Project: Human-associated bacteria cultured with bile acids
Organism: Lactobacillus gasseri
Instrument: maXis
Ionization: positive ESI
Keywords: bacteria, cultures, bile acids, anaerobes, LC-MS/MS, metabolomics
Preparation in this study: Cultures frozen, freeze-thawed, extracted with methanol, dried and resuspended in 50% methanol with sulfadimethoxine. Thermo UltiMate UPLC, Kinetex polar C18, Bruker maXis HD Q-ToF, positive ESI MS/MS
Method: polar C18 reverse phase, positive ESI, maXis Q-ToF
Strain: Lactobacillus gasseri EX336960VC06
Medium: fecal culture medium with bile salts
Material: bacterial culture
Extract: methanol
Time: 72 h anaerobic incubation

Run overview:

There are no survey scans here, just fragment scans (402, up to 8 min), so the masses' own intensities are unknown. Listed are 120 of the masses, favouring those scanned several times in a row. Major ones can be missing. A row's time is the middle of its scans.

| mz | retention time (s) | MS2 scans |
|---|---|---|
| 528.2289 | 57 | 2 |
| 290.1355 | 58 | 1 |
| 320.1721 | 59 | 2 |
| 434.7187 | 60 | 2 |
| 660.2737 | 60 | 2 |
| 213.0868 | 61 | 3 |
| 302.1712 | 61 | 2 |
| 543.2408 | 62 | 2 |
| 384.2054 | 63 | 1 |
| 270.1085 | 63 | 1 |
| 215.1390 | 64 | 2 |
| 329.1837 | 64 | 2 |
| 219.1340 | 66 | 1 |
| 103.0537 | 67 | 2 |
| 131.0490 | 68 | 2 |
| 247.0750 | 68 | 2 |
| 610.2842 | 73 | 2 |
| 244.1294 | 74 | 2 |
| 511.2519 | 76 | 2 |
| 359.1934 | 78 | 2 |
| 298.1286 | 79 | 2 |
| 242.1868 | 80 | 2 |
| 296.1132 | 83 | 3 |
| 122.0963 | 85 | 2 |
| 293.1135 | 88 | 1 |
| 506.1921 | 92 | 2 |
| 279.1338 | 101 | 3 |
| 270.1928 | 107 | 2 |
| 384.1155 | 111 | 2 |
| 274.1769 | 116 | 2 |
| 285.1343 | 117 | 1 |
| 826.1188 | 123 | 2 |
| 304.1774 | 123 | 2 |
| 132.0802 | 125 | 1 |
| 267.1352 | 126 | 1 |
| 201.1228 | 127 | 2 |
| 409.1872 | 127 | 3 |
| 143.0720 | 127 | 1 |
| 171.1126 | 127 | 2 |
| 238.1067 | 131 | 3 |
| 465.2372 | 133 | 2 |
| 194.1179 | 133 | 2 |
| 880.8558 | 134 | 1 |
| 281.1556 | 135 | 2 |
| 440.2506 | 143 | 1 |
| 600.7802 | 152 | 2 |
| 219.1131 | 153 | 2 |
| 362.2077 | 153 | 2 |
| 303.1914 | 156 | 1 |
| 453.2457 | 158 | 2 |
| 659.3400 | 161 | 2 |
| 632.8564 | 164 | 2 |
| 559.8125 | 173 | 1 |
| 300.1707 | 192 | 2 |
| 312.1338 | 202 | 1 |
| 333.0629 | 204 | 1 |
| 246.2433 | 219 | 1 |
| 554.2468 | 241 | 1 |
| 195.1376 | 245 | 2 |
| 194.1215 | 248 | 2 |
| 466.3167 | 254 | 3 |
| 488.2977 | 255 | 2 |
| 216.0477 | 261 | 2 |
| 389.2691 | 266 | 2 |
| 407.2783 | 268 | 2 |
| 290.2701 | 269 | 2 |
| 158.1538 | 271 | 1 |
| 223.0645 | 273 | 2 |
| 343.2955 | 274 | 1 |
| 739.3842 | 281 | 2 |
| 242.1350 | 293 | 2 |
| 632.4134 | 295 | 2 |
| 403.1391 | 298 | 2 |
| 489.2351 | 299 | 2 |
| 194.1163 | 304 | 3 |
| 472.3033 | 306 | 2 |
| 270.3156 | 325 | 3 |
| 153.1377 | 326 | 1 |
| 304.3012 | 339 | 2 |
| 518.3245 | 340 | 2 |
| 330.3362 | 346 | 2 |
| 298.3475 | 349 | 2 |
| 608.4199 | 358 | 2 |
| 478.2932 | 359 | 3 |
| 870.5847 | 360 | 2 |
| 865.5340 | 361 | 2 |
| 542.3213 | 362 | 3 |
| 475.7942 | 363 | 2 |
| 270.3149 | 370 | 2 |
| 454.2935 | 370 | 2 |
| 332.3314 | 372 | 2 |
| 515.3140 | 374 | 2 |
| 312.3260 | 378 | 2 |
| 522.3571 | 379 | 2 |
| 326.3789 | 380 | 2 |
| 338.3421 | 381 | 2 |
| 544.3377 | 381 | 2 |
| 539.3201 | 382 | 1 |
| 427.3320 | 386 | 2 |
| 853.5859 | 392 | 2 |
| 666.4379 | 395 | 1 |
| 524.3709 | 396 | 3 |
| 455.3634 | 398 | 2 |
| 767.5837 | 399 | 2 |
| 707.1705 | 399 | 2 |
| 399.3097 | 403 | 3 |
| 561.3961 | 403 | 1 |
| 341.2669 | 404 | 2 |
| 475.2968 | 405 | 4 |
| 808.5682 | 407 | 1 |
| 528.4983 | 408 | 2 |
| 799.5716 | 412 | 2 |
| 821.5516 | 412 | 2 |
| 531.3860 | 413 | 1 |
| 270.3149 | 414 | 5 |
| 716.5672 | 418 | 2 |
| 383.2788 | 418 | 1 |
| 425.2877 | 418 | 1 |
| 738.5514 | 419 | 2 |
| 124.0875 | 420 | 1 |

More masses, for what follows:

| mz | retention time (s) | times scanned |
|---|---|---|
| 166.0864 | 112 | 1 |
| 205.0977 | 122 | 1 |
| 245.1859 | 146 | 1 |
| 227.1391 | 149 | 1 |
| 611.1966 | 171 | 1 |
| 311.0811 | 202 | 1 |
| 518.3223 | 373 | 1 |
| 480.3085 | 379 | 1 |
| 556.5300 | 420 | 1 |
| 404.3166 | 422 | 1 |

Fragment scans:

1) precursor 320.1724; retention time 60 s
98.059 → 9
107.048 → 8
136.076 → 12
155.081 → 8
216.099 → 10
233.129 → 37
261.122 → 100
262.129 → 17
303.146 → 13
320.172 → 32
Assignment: Mass differences fit NH3 to 303.146. Tentatively N=C(N)NCCCC1NC(=O)C(Cc2ccc(O)cc2)NC1=O or a related isomer (C15H21N5O3, [M+H]+).

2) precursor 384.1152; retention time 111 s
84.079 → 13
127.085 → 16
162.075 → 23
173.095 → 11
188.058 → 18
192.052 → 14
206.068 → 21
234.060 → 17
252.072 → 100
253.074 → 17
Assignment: Mass differences fit C5H8O4 to 252.072. [M+H]+ of C14H17N5O8, probably S-N6-succinyladenosine, O=C(O)CC(Nc1ncnc2c1ncn2C1OC(CO)C(O)C1O)C(=O)O. Class: Purine nucleosides.
Possible structures for C14H17N5O8 [M+H]+ (probability):
0.87 S-N6-succinyladenosine, O=C(O)CC(Nc1ncnc2c1ncn2C1OC(CO)C(O)C1O)C(=O)O
0.13 none of these

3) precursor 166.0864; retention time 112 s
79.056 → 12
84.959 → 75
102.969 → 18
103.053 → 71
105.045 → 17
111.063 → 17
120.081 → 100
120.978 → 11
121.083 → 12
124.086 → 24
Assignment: Mass differences fit CH2O2 to 120.081. [M+H]+ of C9H11NO2, probably Phenylalanine, NC(Cc1ccccc1)C(=O)O. Class: Carboxylic acids and derivatives. This scan alone may not settle the call.
Possible structures for C9H11NO2 [M+H]+ (probability):
0.85 Phenylalanine, NC(Cc1ccccc1)C(=O)O
0.15 none of these

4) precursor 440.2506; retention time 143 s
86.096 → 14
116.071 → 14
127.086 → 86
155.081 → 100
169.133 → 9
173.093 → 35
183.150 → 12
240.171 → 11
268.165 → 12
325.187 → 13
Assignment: Fragments: 155.081 C7H11N2O2+, 127.086 C6H11N2O+. Tentatively CC(C)CC(NC(=O)C1CCCN1C(=O)CN)C(=O)NCC(=O)N1CCCC1C(=O)O or a related isomer (C20H33N5O6, [M+H]+). Class: Polypeptides.
Possible structures for C20H33N5O6 [M+H]+ (probability):
0.39 CC(C)CC(NC(=O)C1CCCN1C(=O)CN)C(=O)NCC(=O)N1CCCC1C(=O)O
0.15 CCC(C)C(NC(=O)C1CCCN1C(=O)CN)C(=O)NCC(=O)N1CCCC1C(=O)O
0.46 none of these

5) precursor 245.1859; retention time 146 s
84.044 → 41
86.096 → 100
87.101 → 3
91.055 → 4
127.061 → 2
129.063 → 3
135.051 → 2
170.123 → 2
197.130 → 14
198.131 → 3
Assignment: Tentatively Leucylleucine, CC(C)CC(N)C(=O)NC(CC(C)C)C(=O)O or a related isomer (C12H24N2O3, [M+H]+). Class: Carboxylic acids and derivatives. This scan alone may not settle the call.
Possible structures for C12H24N2O3 [M+H]+ (probability):
0.24 Leucylleucine, CC(C)CC(N)C(=O)NC(CC(C)C)C(=O)O
0.07 H-Leu-Ile-OH, CCC(C)C(NC(=O)C(N)CC(C)C)C(=O)O
0.06 2-[[(2S)-2-amino-4-methylpentanoyl]amino]hexanoic acid, CCCCC(NC(=O)C(N)CC(C)C)C(=O)O
0.63 none of these

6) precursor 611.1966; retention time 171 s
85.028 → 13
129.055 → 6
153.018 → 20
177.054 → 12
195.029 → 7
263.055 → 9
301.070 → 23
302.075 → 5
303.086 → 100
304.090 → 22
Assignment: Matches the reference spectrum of Hesperidin. Formula C28H34O15, ion [M+H]+, structure COc1ccc(C2CC(=O)c3c(O)cc(OC4OC(COC5OC(C)C(O)C(O)C5O)C(O)C(O)C4O)cc3O2)cc1O. The spectrum does not separate it from Neohesperidin (COc1ccc(C2CC(=O)c3c(O)cc(OC4OC(CO)C(O)C(O)C4OC4OC(C)C(O)C(O)C4O)cc3O2)cc1O). (Phenylpropanoids and polyketides > Flavonoids)

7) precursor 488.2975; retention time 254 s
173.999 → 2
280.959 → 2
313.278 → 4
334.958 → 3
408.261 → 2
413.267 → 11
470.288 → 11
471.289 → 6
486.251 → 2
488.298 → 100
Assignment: Tentatively glycocholic acid, CC(CCC(=O)NCC(=O)O)C1CCC2C3C(O)CC4CC(O)CCC4(C)C3CC(O)C12C or a related isomer (C26H43NO6, [M+Na]+).

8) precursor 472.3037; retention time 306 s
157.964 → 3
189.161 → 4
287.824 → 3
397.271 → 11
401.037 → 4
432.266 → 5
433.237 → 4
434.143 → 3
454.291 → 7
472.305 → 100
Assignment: Mass differences fit H2O to 454.291, C2H5NO2 to 397.271. Tentatively Glycohyodeoxycholic acid, CC(CCC(=O)NCC(=O)O)C1CCC2C3CC(O)C4CC(O)CCC4(C)C3CCC12C or a related isomer (C26H43NO5, [M+Na]+).

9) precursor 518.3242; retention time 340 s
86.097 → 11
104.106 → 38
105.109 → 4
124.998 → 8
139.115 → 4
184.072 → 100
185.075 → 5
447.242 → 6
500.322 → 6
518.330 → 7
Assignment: Assigned product ions: 184.072 C5H15NO4P+, 104.106 C5H14NO+, 86.097 C5H12N+. lysophosphatidylcholine; LPC 18:3; C26H48NO7P; [M+H]+. The chain is known only by its carbons and double bonds.

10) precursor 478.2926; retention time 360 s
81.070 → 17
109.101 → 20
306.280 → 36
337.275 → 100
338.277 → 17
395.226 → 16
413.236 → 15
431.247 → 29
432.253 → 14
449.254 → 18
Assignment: Assigned product ions: 109.101 C8H13+, 81.070 C6H9+. Fragments are those of a lysophosphatidylethanolamine. Mass fits LPE 18:2, C23H44NO7P, as [M+H]+.

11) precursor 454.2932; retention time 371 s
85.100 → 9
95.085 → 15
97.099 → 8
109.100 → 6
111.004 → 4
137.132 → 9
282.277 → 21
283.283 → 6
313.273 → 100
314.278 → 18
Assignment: lysophosphatidylethanolamine; LPE 16:0; C21H44NO7P; [M+H]+.

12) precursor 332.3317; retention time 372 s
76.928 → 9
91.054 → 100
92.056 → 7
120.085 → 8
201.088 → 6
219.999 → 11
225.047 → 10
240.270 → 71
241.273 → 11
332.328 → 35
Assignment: [M]+ of C23H42N; probably Benzyl-dimethyl-tetradecylammonium, CCCCCCCCCCCCCC[N+](C)(C)Cc1ccccc1 or a near isomer. Class: Benzene and substituted derivatives. This scan alone may not settle the call.
Possible structures for C23H42N [M]+ (probability):
0.35 Benzyl-dimethyl-tetradecylammonium, CCCCCCCCCCCCCC[N+](C)(C)Cc1ccccc1
0.03 benzyl-dodecyl-methyl-propylazanium, CCCCCCCCCCCC[N+](C)(CCC)Cc1ccccc1
0.62 none of these

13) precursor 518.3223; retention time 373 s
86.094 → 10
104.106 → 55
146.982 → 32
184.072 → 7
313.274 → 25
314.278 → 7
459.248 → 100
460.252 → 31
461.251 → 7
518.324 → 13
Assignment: Tentative: LPC 16:0 (C24H50NO7P, [M+Na]+). The spectrum gives chain length, not branching or attachment site. Class: lysophosphatidylcholine.

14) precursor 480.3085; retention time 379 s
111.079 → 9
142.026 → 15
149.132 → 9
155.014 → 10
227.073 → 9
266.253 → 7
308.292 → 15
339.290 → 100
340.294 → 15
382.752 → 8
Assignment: Fragments are those of a lysophosphatidylethanolamine. Mass fits LPE 18:1, C23H46NO7P, as [M+H]+.

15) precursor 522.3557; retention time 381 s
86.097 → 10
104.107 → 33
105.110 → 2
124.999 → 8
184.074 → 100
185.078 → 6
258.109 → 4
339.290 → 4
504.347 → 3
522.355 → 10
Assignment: Assigned product ions: 184.074 C5H15NO4P+, 124.999 C2H6O4P+, 104.107 C5H14NO+, 86.097 C5H12N+. lysophosphatidylcholine; LPC 18:1; C26H52NO7P; [M+H]+.

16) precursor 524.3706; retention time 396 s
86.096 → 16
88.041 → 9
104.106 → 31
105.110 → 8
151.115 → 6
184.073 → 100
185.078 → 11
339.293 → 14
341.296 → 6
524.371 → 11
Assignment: lysophosphatidylcholine; LPC 18:0; C26H54NO7P; [M+H]+. Branching and the place of the chain on the backbone are not determined.

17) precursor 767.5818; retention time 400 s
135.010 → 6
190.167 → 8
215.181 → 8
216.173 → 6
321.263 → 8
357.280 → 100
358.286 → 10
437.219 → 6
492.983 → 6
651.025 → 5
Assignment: Fragment formulas: 357.280 C24H37O2+, 321.263 C17H37O5+. [M+H]+ of C48H78O7; probably CC(CCC(=O)O)C1CCC2C3C(O)CC4CC(OC(=O)CCC(C)C5CCC6C7CCC8CC(O)CCC8(C)C7CC(O)C56C)CCC4(C)C3CCC12C or a near isomer. Class: Steroids and steroid derivatives.

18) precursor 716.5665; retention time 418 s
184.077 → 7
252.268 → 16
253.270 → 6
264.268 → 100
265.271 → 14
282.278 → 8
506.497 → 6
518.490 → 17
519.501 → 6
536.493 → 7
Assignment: A weak lead: HexCer 34:1;O3, C40H77NO9, [M+H]+.

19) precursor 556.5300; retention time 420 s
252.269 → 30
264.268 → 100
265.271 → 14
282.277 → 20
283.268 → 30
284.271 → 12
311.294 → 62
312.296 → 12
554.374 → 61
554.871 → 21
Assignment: Probably Cer 34:0;O3, C34H69NO4, as [M+H]+.

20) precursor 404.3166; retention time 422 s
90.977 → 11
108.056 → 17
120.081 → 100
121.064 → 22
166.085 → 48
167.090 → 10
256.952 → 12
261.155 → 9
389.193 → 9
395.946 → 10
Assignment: [M+H]+ of C25H41NO3; probably Phe-C16:0, CCCCCCCCCCCCCCCC(=O)NC(Cc1ccccc1)C(=O)O or a near isomer. Class: Carboxylic acids and derivatives.
Possible structures for C25H41NO3 [M+H]+ (probability):
0.48 Phe-C16:0, CCCCCCCCCCCCCCCC(=O)NC(Cc1ccccc1)C(=O)O
0.05 PABA-C18:0, CCCCCCCCCCCCCCCCCC(=O)Nc1ccc(C(=O)O)cc1
0.47 none of these

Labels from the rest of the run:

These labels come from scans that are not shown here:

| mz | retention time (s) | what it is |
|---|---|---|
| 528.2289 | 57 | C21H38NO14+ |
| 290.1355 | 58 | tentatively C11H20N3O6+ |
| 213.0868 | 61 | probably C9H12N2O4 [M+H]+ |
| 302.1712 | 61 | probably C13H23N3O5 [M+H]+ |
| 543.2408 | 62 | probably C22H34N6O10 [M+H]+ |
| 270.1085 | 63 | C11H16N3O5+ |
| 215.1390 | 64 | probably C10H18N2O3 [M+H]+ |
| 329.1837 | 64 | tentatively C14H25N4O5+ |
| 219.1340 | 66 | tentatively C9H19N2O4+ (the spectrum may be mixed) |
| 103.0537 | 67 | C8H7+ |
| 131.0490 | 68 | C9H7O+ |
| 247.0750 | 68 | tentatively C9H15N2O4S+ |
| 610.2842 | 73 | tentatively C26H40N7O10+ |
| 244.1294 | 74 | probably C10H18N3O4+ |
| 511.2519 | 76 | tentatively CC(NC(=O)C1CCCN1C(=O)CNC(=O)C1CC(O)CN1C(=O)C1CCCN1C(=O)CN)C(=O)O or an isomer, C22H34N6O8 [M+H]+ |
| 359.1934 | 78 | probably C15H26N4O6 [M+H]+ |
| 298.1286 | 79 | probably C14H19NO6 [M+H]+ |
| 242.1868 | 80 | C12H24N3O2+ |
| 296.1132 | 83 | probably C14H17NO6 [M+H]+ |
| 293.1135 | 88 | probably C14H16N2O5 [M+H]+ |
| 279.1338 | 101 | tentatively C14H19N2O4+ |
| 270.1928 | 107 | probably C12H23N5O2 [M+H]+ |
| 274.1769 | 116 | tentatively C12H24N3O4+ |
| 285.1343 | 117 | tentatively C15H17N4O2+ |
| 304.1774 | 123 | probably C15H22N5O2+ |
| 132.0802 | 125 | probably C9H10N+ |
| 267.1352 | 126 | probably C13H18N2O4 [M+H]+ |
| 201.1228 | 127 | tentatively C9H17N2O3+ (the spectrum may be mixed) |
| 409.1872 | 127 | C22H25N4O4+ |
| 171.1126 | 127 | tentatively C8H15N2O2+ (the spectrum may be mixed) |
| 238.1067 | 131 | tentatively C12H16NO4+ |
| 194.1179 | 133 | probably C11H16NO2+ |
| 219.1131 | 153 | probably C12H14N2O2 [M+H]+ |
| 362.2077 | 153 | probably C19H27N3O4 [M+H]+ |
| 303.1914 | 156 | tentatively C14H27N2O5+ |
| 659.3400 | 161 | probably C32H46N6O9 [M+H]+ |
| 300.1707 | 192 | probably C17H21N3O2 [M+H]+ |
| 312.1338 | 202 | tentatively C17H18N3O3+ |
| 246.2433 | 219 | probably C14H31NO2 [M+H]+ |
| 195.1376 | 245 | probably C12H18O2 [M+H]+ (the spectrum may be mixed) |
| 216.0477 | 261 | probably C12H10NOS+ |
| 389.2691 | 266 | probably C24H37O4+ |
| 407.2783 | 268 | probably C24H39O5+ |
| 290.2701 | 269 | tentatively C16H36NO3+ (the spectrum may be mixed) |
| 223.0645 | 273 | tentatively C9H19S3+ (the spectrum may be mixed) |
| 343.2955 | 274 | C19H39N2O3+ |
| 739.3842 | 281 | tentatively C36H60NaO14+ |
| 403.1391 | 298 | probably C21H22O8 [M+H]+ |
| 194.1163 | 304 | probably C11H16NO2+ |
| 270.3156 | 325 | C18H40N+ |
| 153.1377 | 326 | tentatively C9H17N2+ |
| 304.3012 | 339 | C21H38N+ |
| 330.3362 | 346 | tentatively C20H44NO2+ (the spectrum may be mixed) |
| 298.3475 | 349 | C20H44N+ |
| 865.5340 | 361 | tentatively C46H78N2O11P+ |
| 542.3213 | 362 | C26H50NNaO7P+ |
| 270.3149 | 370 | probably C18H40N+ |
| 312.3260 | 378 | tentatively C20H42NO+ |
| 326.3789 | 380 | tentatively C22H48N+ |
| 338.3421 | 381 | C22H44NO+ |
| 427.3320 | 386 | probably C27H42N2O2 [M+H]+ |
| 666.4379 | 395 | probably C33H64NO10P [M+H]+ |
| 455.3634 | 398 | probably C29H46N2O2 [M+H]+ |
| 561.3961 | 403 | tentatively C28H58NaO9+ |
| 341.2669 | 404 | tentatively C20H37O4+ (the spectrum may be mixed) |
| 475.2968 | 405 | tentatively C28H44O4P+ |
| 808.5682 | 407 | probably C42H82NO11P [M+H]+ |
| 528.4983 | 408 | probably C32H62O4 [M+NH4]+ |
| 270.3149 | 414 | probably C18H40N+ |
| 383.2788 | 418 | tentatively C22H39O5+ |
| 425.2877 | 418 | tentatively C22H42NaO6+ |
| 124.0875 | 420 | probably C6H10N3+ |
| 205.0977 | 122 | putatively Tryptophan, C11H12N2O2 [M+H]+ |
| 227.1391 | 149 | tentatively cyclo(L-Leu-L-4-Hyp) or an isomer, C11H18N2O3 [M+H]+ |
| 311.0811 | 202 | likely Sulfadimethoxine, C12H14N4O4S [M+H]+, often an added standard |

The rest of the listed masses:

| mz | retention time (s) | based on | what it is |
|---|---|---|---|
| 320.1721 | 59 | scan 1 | tentatively N=C(N)NCCCC1NC(=O)C(Cc2ccc(O)cc2)NC1=O or an isomer, C15H21N5O3 [M+H]+ |
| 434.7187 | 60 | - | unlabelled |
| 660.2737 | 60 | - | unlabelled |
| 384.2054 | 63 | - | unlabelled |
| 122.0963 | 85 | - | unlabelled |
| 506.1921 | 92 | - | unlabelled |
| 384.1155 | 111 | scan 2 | likely S-N6-succinyladenosine, C14H17N5O8 [M+H]+ |
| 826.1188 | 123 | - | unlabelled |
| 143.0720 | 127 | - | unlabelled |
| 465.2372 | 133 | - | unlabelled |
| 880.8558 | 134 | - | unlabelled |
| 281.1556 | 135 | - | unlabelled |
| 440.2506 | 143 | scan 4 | tentatively CC(C)CC(NC(=O)C1CCCN1C(=O)CN)C(=O)NCC(=O)N1CCCC1C(=O)O or an isomer, C20H33N5O6 [M+H]+ |
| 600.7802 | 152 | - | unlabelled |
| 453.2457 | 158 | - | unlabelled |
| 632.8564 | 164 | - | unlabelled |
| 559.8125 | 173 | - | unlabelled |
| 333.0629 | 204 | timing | probably [M+Na]+ of the molecule that gives 311.0811 (likely Sulfadimethoxine), often an added standard |
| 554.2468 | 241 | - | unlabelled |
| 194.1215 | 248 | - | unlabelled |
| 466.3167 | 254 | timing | probably [M+H]+ of the molecule that gives 488.2977 (tentatively glycocholic acid or an isomer) |
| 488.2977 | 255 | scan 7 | tentatively glycocholic acid or an isomer, C26H43NO6 [M+Na]+ |
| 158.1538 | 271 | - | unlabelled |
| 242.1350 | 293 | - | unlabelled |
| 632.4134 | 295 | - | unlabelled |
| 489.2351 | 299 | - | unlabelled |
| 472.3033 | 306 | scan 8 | tentatively Glycohyodeoxycholic acid or an isomer, C26H43NO5 [M+Na]+ |
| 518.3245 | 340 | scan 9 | LPC 18:3, C26H48NO7P [M+H]+ |
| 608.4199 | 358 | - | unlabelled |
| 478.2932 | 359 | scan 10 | LPE 18:2, C23H44NO7P [M+H]+ |
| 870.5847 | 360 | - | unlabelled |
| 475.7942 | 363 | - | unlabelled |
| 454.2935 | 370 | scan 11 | LPE 16:0, C21H44NO7P [M+H]+ |
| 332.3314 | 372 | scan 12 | likely Benzyl-dimethyl-tetradecylammonium or an isomer, C23H42N [M]+, usually a lab contaminant |
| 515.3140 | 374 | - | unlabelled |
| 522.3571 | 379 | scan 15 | LPC 18:1, C26H52NO7P [M+H]+ |
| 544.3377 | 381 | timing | probably [M+Na]+ of the molecule that gives 522.3571 (LPC 18:1) |
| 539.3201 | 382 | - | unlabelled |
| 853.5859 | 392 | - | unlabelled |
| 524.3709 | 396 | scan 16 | LPC 18:0, C26H54NO7P [M+H]+ |
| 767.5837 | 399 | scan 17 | likely CC(CCC(=O)O)C1CCC2C3C(O)CC4CC(OC(=O)CCC(C)C5CCC6C7CCC8CC(O)CCC8(C)C7CC(O)C56C)CCC4(C)C3CCC12C or an isomer, C48H78O7 [M+H]+ |
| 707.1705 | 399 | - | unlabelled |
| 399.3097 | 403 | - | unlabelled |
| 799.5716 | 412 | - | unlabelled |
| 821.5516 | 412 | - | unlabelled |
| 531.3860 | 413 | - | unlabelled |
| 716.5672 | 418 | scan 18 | tentatively HexCer 34:1;O3, C40H77NO9 [M+H]+ |
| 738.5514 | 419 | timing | probably [M+Na]+ of the molecule that gives 716.5672 (tentatively HexCer 34:1;O3) |
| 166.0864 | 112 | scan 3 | likely Phenylalanine, C9H11NO2 [M+H]+ |
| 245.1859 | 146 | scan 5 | tentatively Leucylleucine or an isomer, C12H24N2O3 [M+H]+ |
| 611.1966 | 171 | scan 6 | putatively Hesperidin or an isomer, C28H34O15 [M+H]+ |
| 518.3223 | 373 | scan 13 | tentatively LPC 16:0 or an isomer, C24H50NO7P [M+Na]+ |
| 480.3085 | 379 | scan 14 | LPE 18:1, C23H46NO7P [M+H]+ |
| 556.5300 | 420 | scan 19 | likely Cer 34:0;O3, C34H69NO4 [M+H]+ |
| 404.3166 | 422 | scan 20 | likely Phe-C16:0 or an isomer, C25H41NO3 [M+H]+ |

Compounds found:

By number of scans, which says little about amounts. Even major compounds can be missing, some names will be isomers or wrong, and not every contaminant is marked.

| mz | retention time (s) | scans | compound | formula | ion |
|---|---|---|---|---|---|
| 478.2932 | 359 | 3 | LPE 18:2 | C23H44NO7P | [M+H]+ |
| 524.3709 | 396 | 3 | LPC 18:0 | C26H54NO7P | [M+H]+ |
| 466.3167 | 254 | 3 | tentatively glycocholic acid or an isomer | C26H43NO6 | probably [M+H]+ |
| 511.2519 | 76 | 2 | tentatively CC(NC(=O)C1CCCN1C(=O)CNC(=O)C1CC(O)CN1C(=O)C1CCCN1C(=O)CN)C(=O)O or an isomer | C22H34N6O8 | [M+H]+ |
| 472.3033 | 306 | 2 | tentatively Glycohyodeoxycholic acid or an isomer | C26H43NO5 | [M+Na]+ |
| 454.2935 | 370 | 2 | LPE 16:0 | C21H44NO7P | [M+H]+ |
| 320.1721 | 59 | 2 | tentatively N=C(N)NCCCC1NC(=O)C(Cc2ccc(O)cc2)NC1=O or an isomer | C15H21N5O3 | [M+H]+ |
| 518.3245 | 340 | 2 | LPC 18:3 | C26H48NO7P | [M+H]+ |
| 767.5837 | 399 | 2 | likely CC(CCC(=O)O)C1CCC2C3C(O)CC4CC(OC(=O)CCC(C)C5CCC6C7CCC8CC(O)CCC8(C)C7CC(O)C56C)CCC4(C)C3CCC12C or an isomer | C48H78O7 | [M+H]+ |
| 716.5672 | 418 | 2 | tentatively HexCer 34:1;O3 | C40H77NO9 | [M+H]+ |
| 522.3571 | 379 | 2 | LPC 18:1 | C26H52NO7P | [M+H]+ |
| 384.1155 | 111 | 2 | likely S-N6-succinyladenosine | C14H17N5O8 | [M+H]+ |
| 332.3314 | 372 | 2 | likely Benzyl-dimethyl-tetradecylammonium or an isomer, usually a lab contaminant | C23H42N | [M]+ |
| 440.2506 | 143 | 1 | tentatively CC(C)CC(NC(=O)C1CCCN1C(=O)CN)C(=O)NCC(=O)N1CCCC1C(=O)O or an isomer | C20H33N5O6 | [M+H]+ |
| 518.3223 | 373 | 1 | tentatively LPC 16:0 or an isomer | C24H50NO7P | [M+Na]+ |
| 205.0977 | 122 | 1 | putatively Tryptophan | C11H12N2O2 | [M+H]+ |
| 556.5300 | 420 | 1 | likely Cer 34:0;O3 | C34H69NO4 | [M+H]+ |
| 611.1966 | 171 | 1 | putatively Hesperidin or an isomer | C28H34O15 | [M+H]+ |
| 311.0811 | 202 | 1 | likely Sulfadimethoxine, often an added standard | C12H14N4O4S | [M+H]+ |
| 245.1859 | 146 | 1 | tentatively Leucylleucine or an isomer | C12H24N2O3 | [M+H]+ |
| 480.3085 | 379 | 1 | LPE 18:1 | C23H46NO7P | [M+H]+ |
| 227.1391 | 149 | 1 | tentatively cyclo(L-Leu-L-4-Hyp) or an isomer | C11H18N2O3 | [M+H]+ |
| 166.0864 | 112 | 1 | likely Phenylalanine | C9H11NO2 | [M+H]+ |
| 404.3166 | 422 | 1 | likely Phe-C16:0 or an isomer | C25H41NO3 | [M+H]+ |